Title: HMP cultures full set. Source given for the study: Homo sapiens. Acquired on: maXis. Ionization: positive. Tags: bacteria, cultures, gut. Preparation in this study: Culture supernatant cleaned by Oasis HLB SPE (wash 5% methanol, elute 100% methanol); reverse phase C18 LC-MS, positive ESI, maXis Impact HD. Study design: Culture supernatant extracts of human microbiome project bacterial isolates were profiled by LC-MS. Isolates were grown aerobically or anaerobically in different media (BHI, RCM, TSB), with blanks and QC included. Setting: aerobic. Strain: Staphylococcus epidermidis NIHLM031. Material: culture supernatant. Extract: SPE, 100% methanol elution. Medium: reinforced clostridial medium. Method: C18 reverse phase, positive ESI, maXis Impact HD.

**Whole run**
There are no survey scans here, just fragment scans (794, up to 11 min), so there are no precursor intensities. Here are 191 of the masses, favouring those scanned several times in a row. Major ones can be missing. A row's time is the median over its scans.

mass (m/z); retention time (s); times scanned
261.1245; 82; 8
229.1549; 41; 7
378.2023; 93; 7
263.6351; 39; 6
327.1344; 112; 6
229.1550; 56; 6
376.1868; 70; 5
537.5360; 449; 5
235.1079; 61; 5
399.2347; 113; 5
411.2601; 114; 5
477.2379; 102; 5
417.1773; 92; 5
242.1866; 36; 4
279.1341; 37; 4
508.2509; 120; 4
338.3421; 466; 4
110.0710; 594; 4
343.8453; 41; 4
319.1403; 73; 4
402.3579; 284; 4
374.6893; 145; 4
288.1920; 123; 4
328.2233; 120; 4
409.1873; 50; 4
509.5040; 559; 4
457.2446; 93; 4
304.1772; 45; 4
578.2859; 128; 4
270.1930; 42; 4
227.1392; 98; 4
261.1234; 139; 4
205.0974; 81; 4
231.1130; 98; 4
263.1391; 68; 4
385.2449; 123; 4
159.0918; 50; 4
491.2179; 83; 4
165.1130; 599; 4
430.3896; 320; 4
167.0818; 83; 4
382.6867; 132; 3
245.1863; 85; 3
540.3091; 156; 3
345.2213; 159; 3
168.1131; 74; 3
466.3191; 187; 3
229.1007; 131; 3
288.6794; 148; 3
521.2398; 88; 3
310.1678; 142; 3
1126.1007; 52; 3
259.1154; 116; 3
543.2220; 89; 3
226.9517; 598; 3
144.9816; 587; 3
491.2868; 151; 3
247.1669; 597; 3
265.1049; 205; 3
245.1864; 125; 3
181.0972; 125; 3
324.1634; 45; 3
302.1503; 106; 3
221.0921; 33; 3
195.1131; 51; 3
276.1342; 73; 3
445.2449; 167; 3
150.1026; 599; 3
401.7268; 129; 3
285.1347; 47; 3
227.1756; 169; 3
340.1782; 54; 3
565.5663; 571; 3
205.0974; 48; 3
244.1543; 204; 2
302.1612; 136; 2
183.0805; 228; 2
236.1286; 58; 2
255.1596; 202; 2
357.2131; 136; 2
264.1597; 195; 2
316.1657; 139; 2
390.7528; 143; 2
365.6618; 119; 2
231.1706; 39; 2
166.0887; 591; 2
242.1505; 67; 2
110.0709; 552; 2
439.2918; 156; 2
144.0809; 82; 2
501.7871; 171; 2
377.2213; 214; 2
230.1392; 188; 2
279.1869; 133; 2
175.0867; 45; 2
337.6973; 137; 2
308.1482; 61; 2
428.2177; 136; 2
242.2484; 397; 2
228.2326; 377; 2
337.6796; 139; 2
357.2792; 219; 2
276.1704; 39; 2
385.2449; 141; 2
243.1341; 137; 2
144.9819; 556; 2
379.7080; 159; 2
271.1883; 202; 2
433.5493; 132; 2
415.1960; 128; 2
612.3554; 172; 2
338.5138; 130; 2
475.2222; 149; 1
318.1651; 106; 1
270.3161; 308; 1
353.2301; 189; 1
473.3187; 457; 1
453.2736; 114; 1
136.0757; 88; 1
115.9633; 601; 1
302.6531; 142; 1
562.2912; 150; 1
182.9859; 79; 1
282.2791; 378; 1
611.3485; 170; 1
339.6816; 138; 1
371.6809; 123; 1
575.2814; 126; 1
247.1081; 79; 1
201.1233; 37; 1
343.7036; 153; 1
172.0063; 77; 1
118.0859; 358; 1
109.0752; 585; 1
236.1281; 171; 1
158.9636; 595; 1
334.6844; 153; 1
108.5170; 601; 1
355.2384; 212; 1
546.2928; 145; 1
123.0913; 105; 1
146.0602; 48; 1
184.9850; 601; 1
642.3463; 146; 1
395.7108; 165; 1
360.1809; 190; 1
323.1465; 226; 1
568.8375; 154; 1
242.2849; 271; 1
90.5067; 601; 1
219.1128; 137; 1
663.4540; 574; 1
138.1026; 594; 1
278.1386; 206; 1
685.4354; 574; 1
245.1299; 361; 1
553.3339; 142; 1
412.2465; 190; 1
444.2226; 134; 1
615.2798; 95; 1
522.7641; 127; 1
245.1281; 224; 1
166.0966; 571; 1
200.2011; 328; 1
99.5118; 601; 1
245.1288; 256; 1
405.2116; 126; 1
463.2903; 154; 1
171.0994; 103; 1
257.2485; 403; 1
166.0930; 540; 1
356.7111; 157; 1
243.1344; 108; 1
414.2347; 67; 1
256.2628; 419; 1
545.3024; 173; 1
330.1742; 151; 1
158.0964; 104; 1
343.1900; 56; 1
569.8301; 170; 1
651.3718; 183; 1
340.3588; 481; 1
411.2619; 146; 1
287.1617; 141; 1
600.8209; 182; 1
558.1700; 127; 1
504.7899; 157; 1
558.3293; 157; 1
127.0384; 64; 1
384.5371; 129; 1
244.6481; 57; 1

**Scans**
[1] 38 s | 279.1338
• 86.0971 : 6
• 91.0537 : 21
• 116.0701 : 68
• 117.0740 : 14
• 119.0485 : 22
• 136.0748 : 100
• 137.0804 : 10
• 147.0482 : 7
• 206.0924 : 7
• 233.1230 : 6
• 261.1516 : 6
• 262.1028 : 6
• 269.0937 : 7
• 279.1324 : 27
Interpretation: Level 3: C14H18N2O4 | [M+H]+ | tyrosyl-proline or isomer | NC(Cc1ccc(O)cc1)C(=O)N1CCCC1C(=O)O. Compound class: Carboxylic acids and derivatives.
Assigned peaks:
279.1324: C14H19N2O4+ (precursor)
136.0748: C8H10NO+
119.0485: C8H7O+
116.0701: C5H10NO2+
91.0537: C7H7+
86.0971: C5H12N+

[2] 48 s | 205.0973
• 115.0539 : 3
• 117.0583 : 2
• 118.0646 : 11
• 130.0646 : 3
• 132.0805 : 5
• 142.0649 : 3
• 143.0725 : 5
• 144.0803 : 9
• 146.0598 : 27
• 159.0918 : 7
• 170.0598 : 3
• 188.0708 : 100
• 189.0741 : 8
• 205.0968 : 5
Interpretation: Neutral formula C11H12N2O2 ([M+H]+); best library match Tryptophan, SMILES O=C(O)C(N)Cc1c[nH]c2ccccc12. The spectrum does not separate it from O=C(O)CNCc1c[nH]c2ccccc12.
Assigned peaks:
205.0968: C11H13N2O2+ (precursor)
188.0708: C11H10NO2+ loss of NH3
170.0598: C11H8NO+ loss of H2O + NH3
159.0918: C10H11N2+ loss of CH2O2
146.0598: C9H8NO+ loss of C2H5NO
144.0803: C10H10N+ loss of CH3NO2
142.0649: C10H8N+ loss of CH5NO2
132.0805: C9H10N+ loss of C2H3NO2
130.0646: C9H8N+ loss of C2H5NO2
118.0646: C8H8N+ loss of C3H5NO2
115.0539: C9H7+ loss of C2H6N2O2

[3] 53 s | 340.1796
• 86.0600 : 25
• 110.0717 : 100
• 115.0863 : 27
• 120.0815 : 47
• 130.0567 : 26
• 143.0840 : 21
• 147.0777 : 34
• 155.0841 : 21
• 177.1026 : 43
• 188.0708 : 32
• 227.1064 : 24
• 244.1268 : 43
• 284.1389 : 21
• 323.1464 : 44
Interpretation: Likely Alogliptin, Cn1c(=O)cc(N2CCCC(N)C2)n(Cc2ccccc2C#N)c1=O or a close isomer (C18H21N5O2, [M+H]+). This scan alone may not settle the call.
Assigned peaks:
284.1389: C16H18N3O2+ loss of C2H4N2
227.1064: C15H15O2+
188.0708: C11H10NO2+
177.1026: C10H13N2O+
155.0841: C12H11+
147.0777: C8H9N3+•
143.0840: C11H11+
115.0863: C5H11N2O+
110.0717: C5H8N3+
86.0600: C4H8NO+
Candidates for C18H21N5O2 [M+H]+, with the chance of each:
Alogliptin, Cn1c(=O)cc(N2CCCC(N)C2)n(Cc2ccccc2C#N)c1=O, p=0.44
not listed, p=0.56

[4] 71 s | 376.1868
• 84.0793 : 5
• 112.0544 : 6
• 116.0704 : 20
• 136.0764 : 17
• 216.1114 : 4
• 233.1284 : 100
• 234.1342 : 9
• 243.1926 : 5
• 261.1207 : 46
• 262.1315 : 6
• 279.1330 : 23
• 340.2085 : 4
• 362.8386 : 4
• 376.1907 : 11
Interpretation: Likely Pro-Tyr-Pro, O=C(NC(Cc1ccc(O)cc1)C(=O)N1CCCC1C(=O)O)C1CCCN1 or a close isomer (C19H25N3O5, [M+H]+).
Assigned peaks:
279.1330: C14H19N2O4+ loss of C5H7NO
262.1315: C17H16N3+
261.1207: C14H17N2O3+
233.1284: C13H17N2O2+
216.1114: C12H14N3O+
136.0764: C8H10NO+
116.0704: C5H10NO2+
84.0793: C5H10N+

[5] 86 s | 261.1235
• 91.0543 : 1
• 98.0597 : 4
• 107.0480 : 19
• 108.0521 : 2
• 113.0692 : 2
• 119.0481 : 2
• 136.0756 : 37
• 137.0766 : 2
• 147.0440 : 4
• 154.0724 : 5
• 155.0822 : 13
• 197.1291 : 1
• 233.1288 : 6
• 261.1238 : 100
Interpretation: Level 3: C14H16N2O3 | [M+H]+ | cyclo(tyrosyl-prolyl) or isomer | OC1=NC(Cc2ccc(O)cc2)C(=O)N2CCCC12.
Assigned peaks:
261.1238: C14H17N2O3+ (precursor)
233.1288: C13H17N2O2+ loss of CO
155.0822: C7H11N2O2+
154.0724: C7H10N2O2+•
147.0440: C9H7O2+
136.0756: C8H10NO+
119.0481: C8H7O+
107.0480: C7H7O+
98.0597: C5H8NO+
91.0543: C7H7+

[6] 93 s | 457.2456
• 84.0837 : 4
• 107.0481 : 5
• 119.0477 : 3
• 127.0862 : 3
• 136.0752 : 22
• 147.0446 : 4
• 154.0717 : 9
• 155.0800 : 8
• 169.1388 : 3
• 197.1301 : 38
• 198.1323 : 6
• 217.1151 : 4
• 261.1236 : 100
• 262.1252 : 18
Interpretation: Tentatively Mabetailiamide, CC(C)C1NC(=O)C2CCCN2C(=O)C(Cc2ccc(O)cc2)NC(=O)C2CCCN2C1=O or a related isomer (C24H32N4O5, [M+H]+). Likely class: Carboxylic acids and derivatives.
Assigned peaks:
261.1236: C14H17N2O3+
155.0800: C7H11N2O2+
154.0717: C4H12NO5+
147.0446: C9H7O2+
136.0752: C8H10NO+
107.0481: C7H7O+

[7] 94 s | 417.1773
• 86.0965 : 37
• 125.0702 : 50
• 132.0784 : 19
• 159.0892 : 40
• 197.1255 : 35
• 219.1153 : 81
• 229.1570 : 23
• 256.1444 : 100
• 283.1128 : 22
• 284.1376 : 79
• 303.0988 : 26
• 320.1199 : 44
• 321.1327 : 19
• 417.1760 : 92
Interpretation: Likely O=C(O)CC(NC(=O)C(Cc1c[nH]c2ccccc12)NC(=O)C1CCCN1)C(=O)O or a close isomer (C20H24N4O6, [M+H]+). This scan alone may not settle the call.
Assigned peaks:
417.1760: C20H25N4O6+ (precursor)
284.1376: C16H18N3O2+
256.1444: C15H18N3O+
229.1570: C16H21O+
219.1153: C17H15+
125.0702: C6H9N2O+
86.0965: C5H12N+

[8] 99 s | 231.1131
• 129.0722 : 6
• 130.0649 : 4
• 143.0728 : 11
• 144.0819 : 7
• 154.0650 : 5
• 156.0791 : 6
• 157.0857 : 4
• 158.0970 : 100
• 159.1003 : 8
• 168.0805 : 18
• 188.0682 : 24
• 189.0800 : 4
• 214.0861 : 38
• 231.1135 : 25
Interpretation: Level 3: C13H14N2O2 | [M+H]+ | Tetrahydroharman-3-carboxylic acid or isomer | CC1NC(C(=O)O)Cc2c1[nH]c1ccccc21. Class: Alkaloids and derivatives > Harmala alkaloids.
Assigned peaks:
231.1135: C13H15N2O2+ (precursor)
214.0861: C13H12NO2+ loss of NH3
168.0805: C12H10N+ loss of CH5NO2
158.0970: C11H12N+ loss of C2H3NO2
154.0650: C11H8N+ loss of C2H7NO2
143.0728: C10H9N+•
130.0649: C9H8N+

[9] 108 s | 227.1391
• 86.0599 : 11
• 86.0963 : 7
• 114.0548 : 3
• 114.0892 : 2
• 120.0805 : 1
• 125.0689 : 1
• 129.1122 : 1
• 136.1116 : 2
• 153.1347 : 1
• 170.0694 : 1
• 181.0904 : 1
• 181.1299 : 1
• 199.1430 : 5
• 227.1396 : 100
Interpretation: Putatively cyclo(L-Leu-L-4-Hyp) (C11H18N2O3, [M+H]+): CC(C)CC1NC(=O)C2CC(O)CN2C1=O A positional isomer or stereoisomer could give the same spectrum. Compound class: Carboxylic acids and derivatives.
Assigned peaks:
227.1396: C11H19N2O3+ (precursor)
199.1430: C10H19N2O2+ loss of CO
136.1116: C9H14N+ loss of C2H5NO3
114.0548: C5H8NO2+
86.0963: C5H12N+
86.0599: C4H8NO+

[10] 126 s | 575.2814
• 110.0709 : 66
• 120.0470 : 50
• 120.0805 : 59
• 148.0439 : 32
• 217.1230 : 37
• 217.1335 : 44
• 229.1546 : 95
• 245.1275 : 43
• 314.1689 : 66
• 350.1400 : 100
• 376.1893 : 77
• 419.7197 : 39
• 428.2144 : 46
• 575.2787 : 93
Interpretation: Tentatively NC(=O)CCC(NC(=O)C1CCCN1C(=O)C1CCCN1C(=O)C(N)Cc1ccccc1)C(=O)NC(CO)C(=O)O or a related isomer (C27H38N6O8, [M+H]+). Likely class: Polypeptides. This scan alone may not settle the call.
Assigned peaks:
575.2787: C27H39N6O8+ (precursor)
376.1893: C24H26NO3+
314.1689: C14H24N3O5+
245.1275: C14H17N2O2+
229.1546: C11H21N2O3+
217.1335: C13H17N2O+
217.1230: C14H17O2+
110.0709: C5H8N3+

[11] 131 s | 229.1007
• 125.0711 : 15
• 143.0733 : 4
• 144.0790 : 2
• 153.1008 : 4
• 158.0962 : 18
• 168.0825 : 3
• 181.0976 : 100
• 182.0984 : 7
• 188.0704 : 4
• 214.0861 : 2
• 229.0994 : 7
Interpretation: Tentatively cyclo(methionylpropyl), CSCCC1NC(=O)C2CCCN2C1=O or a related isomer (C10H16N2O2S, [M+H]+).
Assigned peaks:
229.0994: C10H17N2O2S+ (precursor)
181.0976: C9H13N2O2+ loss of CH4S
125.0711: C6H9N2O+

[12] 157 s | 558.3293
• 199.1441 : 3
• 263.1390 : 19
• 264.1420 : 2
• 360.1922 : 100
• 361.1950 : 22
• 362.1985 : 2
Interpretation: Likely CC(C)C(N)C(=O)NC(C(=O)N1CCCC1C(=O)N1CCCC1C(=O)NC(Cc1ccccc1)C(=O)O)C(C)C or a close isomer (C29H43N5O6, [M+H]+).
Assigned peaks:
360.1922: C19H26N3O4+
263.1390: C14H19N2O3+

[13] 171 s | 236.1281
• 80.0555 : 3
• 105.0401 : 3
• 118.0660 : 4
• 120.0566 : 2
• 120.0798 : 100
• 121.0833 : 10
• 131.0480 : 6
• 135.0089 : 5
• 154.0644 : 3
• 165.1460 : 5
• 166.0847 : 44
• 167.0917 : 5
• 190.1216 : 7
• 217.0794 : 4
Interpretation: [M+H]+ of Phe-C4:0 (C13H17NO3); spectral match. CCCC(=O)NC(Cc1ccccc1)C(=O)O.
Assigned peaks:
190.1216: C12H16NO+ loss of CH2O2
166.0847: C9H12NO2+ (piece *NC(Cc1ccccc1)C(=O)O)
131.0480: C9H7O+

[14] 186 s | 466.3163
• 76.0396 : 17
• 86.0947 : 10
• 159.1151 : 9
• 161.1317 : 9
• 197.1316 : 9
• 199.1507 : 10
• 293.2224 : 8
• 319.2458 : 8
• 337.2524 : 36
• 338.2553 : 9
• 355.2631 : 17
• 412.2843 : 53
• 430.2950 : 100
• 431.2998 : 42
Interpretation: [M+H]+ of C26H43NO6. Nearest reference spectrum glycohyocholic acid, OC1CCC2(C)C(C1)C(O)C(O)C1C3CCC(C(C)CCC(=O)NCC(=O)O)C3(C)CCC12; the fit is partial, so an isomer is as likely. (Lipids and lipid-like molecules / Steroids and steroid derivatives).
Assigned peaks:
430.2950: C26H40NO4+ loss of 2 H2O
412.2843: C26H38NO3+ loss of 3 H2O
355.2631: C24H35O2+
337.2524: C24H33O+
319.2458: C17H35O5+
76.0396: C2H6NO2+

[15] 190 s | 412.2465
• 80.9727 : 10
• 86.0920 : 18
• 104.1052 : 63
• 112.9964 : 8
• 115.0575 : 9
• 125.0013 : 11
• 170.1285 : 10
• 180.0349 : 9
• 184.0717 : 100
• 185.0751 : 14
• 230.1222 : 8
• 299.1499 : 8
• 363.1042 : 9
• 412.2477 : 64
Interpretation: LPC 10:0, C18H38NO7P, [M+H]+; lysophosphatidylcholine by its class-specific fragments.
Assigned peaks:
412.2477: C18H39NO7P+ (precursor)
184.0717: C5H15NO4P+
80.9727: H2O3P+

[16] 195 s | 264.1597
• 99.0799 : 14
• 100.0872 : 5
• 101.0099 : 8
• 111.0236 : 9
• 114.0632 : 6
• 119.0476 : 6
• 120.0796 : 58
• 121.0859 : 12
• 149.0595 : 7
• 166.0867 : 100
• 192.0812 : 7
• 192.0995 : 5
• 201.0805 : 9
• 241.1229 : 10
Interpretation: Formula C15H21NO3, ion [M+H]+. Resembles Phe-C6:0 (CCCCCC(=O)NC(Cc1ccccc1)C(=O)O) but not peak for peak; possibly an isomer.
Assigned peaks:
166.0867: C9H12NO2+ loss of C6H10O
149.0595: C9H9O2+
99.0799: C6H11O+

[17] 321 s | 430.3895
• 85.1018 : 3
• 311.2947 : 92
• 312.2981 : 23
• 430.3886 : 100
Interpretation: Tentatively bis(2-hydroxyethyl)-methyl-(2-octadecanoyloxyethyl)azanium, CCCCCCCCCCCCCCCCCC(=O)OCC[N+](C)(CCO)CCO or a related isomer (C25H52NO4, [M]+).
Assigned peaks:
430.3886: C25H52NO4+ (precursor)
311.2947: C20H39O2+

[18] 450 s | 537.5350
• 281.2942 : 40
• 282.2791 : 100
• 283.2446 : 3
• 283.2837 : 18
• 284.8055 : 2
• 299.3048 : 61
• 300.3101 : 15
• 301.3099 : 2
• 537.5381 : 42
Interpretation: Tentatively N-[2-(hexadecanoylamino)ethyl]hexadecanamide, CCCCCCCCCCCCCCCC(=O)NCCNC(=O)CCCCCCCCCCCCCCC or a related isomer (C34H68N2O2, [M+H]+). Likely class: Fatty Acyls.
Assigned peaks:
537.5381: C34H69N2O2+ (precursor)
299.3048: C18H39N2O+
282.2791: C18H36NO+
281.2942: C18H37N2+

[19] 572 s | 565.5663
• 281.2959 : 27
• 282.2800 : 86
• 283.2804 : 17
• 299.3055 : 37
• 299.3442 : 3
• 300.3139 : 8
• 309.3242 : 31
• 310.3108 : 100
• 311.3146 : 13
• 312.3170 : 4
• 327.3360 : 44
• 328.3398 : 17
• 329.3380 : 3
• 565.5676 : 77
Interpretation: Likely N-[2-(hexadecanoylamino)ethyl]octadecanamide, CCCCCCCCCCCCCCCCCC(=O)NCCNC(=O)CCCCCCCCCCCCCCC or a close isomer (C36H72N2O2, [M+H]+).
Assigned peaks:
565.5676: C36H73N2O2+ (precursor)
327.3360: C20H43N2O+
310.3108: C20H40NO+
309.3242: C20H41N2+
299.3055: C18H39N2O+
282.2800: C18H36NO+
281.2959: C18H37N2+

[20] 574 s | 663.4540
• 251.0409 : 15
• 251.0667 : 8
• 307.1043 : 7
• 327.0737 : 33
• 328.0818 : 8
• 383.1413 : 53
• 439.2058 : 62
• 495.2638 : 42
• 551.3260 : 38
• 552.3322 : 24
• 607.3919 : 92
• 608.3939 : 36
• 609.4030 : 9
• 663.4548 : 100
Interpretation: [M+H]+ of C42H63O4P; best candidate, uncertain: Tris(2,4-di-tert-butylphenyl)phosphate, CC(C)(C)c1ccc(OP(=O)(Oc2ccc(C(C)(C)C)cc2C(C)(C)C)Oc2ccc(C(C)(C)C)cc2C(C)(C)C)c(C(C)(C)C)c1. Likely class: Organic phosphoric acids and derivatives.
Assigned peaks:
663.4548: C42H64O4P+ (precursor)
609.4030: C38H58O4P+ loss of C4H6
607.3919: C38H56O4P+ loss of C4H8
552.3322: C34H49O4P+•
551.3260: C34H48O4P+
495.2638: C30H40O4P+
383.1413: C22H24O4P+
Candidates for C42H63O4P [M+H]+, with the chance of each:
Tris(2,4-di-tert-butylphenyl)phosphate, CC(C)(C)c1ccc(OP(=O)(Oc2ccc(C(C)(C)C)cc2C(C)(C)C)Oc2ccc(C(C)(C)C)cc2C(C)(C)C)c(C(C)(C)C)c1, p=0.60
not listed, p=0.40

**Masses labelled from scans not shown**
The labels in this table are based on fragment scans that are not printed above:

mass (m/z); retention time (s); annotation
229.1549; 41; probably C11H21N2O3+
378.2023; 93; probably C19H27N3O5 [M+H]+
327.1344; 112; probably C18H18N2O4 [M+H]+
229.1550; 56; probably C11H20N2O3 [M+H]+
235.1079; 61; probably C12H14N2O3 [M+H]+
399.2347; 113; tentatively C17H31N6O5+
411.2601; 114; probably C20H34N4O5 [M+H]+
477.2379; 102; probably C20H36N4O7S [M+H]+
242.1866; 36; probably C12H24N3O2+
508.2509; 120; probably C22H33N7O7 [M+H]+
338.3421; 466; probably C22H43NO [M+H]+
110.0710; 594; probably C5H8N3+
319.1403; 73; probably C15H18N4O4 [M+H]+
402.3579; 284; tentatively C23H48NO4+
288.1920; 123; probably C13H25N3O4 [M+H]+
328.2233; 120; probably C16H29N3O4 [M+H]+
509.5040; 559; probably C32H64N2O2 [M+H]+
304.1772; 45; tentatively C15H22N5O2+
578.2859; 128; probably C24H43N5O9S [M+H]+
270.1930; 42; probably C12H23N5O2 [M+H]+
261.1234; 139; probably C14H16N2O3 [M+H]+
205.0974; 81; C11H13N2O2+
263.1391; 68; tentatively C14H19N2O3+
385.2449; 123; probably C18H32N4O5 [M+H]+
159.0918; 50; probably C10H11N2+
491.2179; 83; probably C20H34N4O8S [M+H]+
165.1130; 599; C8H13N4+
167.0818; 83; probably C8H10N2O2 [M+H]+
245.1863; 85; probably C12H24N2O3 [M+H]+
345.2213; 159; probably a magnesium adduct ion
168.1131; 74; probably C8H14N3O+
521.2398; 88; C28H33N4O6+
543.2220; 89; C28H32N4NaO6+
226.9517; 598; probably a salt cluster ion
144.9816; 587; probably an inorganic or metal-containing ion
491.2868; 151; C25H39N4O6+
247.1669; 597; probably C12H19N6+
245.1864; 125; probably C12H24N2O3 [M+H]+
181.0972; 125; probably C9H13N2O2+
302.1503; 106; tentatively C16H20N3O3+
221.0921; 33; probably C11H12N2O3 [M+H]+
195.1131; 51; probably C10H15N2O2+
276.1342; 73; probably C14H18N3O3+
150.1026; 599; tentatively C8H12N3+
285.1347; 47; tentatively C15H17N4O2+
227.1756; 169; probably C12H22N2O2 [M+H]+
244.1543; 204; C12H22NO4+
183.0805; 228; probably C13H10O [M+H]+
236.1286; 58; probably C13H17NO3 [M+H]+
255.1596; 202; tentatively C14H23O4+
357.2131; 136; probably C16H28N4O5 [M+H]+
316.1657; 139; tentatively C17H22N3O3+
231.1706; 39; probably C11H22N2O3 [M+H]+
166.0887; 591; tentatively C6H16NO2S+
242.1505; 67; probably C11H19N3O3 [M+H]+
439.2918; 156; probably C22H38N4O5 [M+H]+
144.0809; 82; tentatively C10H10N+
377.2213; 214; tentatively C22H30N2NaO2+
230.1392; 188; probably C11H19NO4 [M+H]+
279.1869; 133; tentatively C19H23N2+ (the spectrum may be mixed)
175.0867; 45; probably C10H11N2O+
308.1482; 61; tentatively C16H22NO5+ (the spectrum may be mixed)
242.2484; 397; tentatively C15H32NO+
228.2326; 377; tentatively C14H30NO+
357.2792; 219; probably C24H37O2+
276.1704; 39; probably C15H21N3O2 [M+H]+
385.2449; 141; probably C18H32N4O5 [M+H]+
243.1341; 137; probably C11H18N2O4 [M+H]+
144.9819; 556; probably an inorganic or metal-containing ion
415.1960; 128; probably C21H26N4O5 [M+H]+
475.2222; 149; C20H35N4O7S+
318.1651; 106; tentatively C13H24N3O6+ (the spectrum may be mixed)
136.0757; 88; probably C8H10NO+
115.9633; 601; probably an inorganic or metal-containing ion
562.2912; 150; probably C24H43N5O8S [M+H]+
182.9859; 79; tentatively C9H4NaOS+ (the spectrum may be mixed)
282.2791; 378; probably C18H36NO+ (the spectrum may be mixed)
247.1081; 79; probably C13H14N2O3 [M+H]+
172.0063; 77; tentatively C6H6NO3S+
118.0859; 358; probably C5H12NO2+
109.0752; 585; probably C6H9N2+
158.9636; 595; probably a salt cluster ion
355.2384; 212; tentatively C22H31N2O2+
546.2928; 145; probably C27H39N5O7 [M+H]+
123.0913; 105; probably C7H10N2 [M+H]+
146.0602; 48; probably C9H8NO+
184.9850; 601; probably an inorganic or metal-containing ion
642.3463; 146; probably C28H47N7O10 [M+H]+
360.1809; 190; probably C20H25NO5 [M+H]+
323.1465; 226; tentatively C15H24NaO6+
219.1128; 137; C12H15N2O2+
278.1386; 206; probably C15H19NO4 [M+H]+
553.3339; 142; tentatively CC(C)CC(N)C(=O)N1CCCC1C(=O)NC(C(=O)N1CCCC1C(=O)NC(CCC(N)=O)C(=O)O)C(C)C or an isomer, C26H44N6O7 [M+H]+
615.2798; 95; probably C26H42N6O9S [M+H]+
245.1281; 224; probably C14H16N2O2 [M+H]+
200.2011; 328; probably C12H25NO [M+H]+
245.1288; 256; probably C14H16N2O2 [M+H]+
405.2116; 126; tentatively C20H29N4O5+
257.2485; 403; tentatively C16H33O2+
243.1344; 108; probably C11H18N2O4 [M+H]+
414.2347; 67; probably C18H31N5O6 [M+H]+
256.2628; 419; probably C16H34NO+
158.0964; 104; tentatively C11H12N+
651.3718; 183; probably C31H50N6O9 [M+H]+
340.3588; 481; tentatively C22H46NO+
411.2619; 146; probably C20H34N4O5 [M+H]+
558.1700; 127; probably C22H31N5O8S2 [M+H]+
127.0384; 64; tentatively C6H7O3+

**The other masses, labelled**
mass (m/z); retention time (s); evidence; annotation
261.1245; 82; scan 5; tentatively cyclo(tyrosyl-prolyl) or an isomer, C14H16N2O3 [M+H]+
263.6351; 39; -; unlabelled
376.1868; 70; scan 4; likely Pro-Tyr-Pro or an isomer, C19H25N3O5 [M+H]+
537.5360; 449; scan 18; tentatively N-[2-(hexadecanoylamino)ethyl]hexadecanamide or an isomer, C34H68N2O2 [M+H]+, usually a lab contaminant
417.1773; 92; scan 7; likely O=C(O)CC(NC(=O)C(Cc1c[nH]c2ccccc12)NC(=O)C1CCCN1)C(=O)O or an isomer, C20H24N4O6 [M+H]+
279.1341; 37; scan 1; tentatively tyrosyl-proline or an isomer, C14H18N2O4 [M+H]+
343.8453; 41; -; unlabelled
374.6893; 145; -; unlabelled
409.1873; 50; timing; probably [2M+H]+ of the molecule that gives 205.0974 (putatively Tryptophan or an isomer)
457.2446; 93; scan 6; tentatively Mabetailiamide or an isomer, C24H32N4O5 [M+H]+
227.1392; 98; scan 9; putatively cyclo(L-Leu-L-4-Hyp) or an isomer, C11H18N2O3 [M+H]+
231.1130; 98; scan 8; tentatively Tetrahydroharman-3-carboxylic acid or an isomer, C13H14N2O2 [M+H]+
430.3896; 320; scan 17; tentatively bis(2-hydroxyethyl)-methyl-(2-octadecanoyloxyethyl)azanium or an isomer, C25H52NO4 [M]+, usually a lab contaminant
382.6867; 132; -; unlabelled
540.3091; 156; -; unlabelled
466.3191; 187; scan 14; tentatively glycohyocholic acid or an isomer, C26H43NO6 [M+H]+
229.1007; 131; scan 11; tentatively cyclo(methionylpropyl) or an isomer, C10H16N2O2S [M+H]+
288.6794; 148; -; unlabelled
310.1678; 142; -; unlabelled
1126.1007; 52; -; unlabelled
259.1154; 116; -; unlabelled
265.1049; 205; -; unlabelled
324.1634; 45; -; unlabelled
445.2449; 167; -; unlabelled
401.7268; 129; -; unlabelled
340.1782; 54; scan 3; likely Alogliptin or an isomer, C18H21N5O2 [M+H]+
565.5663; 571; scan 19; likely N-[2-(hexadecanoylamino)ethyl]octadecanamide or an isomer, C36H72N2O2 [M+H]+, usually a lab contaminant
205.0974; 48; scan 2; putatively Tryptophan or an isomer, C11H12N2O2 [M+H]+
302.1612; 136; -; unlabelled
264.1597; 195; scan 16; tentatively Phe-C6:0 or an isomer, C15H21NO3 [M+H]+
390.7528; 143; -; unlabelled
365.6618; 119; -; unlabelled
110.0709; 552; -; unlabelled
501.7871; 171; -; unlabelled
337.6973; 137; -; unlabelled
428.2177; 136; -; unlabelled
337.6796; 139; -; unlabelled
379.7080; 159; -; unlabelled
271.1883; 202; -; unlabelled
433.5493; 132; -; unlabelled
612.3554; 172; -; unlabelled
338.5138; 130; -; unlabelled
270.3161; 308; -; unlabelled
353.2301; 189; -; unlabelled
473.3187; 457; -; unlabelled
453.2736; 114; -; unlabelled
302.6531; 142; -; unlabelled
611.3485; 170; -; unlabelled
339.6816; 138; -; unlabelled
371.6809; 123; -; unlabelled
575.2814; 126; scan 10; tentatively NC(=O)CCC(NC(=O)C1CCCN1C(=O)C1CCCN1C(=O)C(N)Cc1ccccc1)C(=O)NC(CO)C(=O)O or an isomer, C27H38N6O8 [M+H]+
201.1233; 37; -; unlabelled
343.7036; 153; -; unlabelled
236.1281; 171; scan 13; putatively Phe-C4:0, C13H17NO3 [M+H]+
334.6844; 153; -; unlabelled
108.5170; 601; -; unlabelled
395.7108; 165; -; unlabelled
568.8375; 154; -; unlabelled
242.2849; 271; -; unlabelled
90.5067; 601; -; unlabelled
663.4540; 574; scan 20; tentatively Tris(2,4-di-tert-butylphenyl)phosphate, C42H63O4P [M+H]+, usually a lab contaminant
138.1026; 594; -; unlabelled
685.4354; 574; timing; probably [M+Na]+ of the molecule that gives 663.4540 (tentatively Tris(2,4-di-tert-butylphenyl)phosphate), usually a lab contaminant
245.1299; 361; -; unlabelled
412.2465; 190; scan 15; LPC 10:0, C18H38NO7P [M+H]+
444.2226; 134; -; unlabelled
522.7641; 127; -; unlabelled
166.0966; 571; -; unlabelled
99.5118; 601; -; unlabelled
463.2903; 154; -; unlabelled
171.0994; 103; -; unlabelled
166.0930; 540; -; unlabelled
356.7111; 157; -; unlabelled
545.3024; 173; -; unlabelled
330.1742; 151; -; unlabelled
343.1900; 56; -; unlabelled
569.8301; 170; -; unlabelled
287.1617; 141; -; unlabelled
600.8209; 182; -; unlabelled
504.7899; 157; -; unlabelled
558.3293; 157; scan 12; likely CC(C)C(N)C(=O)NC(C(=O)N1CCCC1C(=O)N1CCCC1C(=O)NC(Cc1ccccc1)C(=O)O)C(C)C or an isomer, C29H43N5O6 [M+H]+
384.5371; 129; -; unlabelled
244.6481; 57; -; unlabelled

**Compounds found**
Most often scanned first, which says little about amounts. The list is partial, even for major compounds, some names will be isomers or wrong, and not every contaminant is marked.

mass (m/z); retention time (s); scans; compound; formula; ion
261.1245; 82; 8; tentatively cyclo(tyrosyl-prolyl) or an isomer; C14H16N2O3; [M+H]+
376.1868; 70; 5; likely Pro-Tyr-Pro or an isomer; C19H25N3O5; [M+H]+
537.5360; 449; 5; tentatively N-[2-(hexadecanoylamino)ethyl]hexadecanamide or an isomer, usually a lab contaminant; C34H68N2O2; [M+H]+
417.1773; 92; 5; likely O=C(O)CC(NC(=O)C(Cc1c[nH]c2ccccc12)NC(=O)C1CCCN1)C(=O)O or an isomer; C20H24N4O6; [M+H]+
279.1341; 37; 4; tentatively tyrosyl-proline or an isomer; C14H18N2O4; [M+H]+
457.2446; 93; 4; tentatively Mabetailiamide or an isomer; C24H32N4O5; [M+H]+
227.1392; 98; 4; putatively cyclo(L-Leu-L-4-Hyp) or an isomer; C11H18N2O3; [M+H]+
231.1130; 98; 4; tentatively Tetrahydroharman-3-carboxylic acid or an isomer; C13H14N2O2; [M+H]+
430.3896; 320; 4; tentatively bis(2-hydroxyethyl)-methyl-(2-octadecanoyloxyethyl)azanium or an isomer, usually a lab contaminant; C25H52NO4; [M]+
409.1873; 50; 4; putatively Tryptophan or an isomer; C11H12N2O2; probably [2M+H]+
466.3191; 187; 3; tentatively glycohyocholic acid or an isomer; C26H43NO6; [M+H]+
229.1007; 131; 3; tentatively cyclo(methionylpropyl) or an isomer; C10H16N2O2S; [M+H]+
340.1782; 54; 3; likely Alogliptin or an isomer; C18H21N5O2; [M+H]+
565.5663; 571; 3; likely N-[2-(hexadecanoylamino)ethyl]octadecanamide or an isomer, usually a lab contaminant; C36H72N2O2; [M+H]+
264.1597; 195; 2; tentatively Phe-C6:0 or an isomer; C15H21NO3; [M+H]+
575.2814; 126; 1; tentatively NC(=O)CCC(NC(=O)C1CCCN1C(=O)C1CCCN1C(=O)C(N)Cc1ccccc1)C(=O)NC(CO)C(=O)O or an isomer; C27H38N6O8; [M+H]+
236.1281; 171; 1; putatively Phe-C4:0; C13H17NO3; [M+H]+
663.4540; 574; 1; tentatively Tris(2,4-di-tert-butylphenyl)phosphate, usually a lab contaminant; C42H63O4P; [M+H]+
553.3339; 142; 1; tentatively CC(C)CC(N)C(=O)N1CCCC1C(=O)NC(C(=O)N1CCCC1C(=O)NC(CCC(N)=O)C(=O)O)C(C)C or an isomer; C26H44N6O7; [M+H]+
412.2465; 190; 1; LPC 10:0; C18H38NO7P; [M+H]+
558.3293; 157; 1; likely CC(C)C(N)C(=O)NC(C(=O)N1CCCC1C(=O)N1CCCC1C(=O)NC(Cc1ccccc1)C(=O)O)C(C)C or an isomer; C29H43N5O6; [M+H]+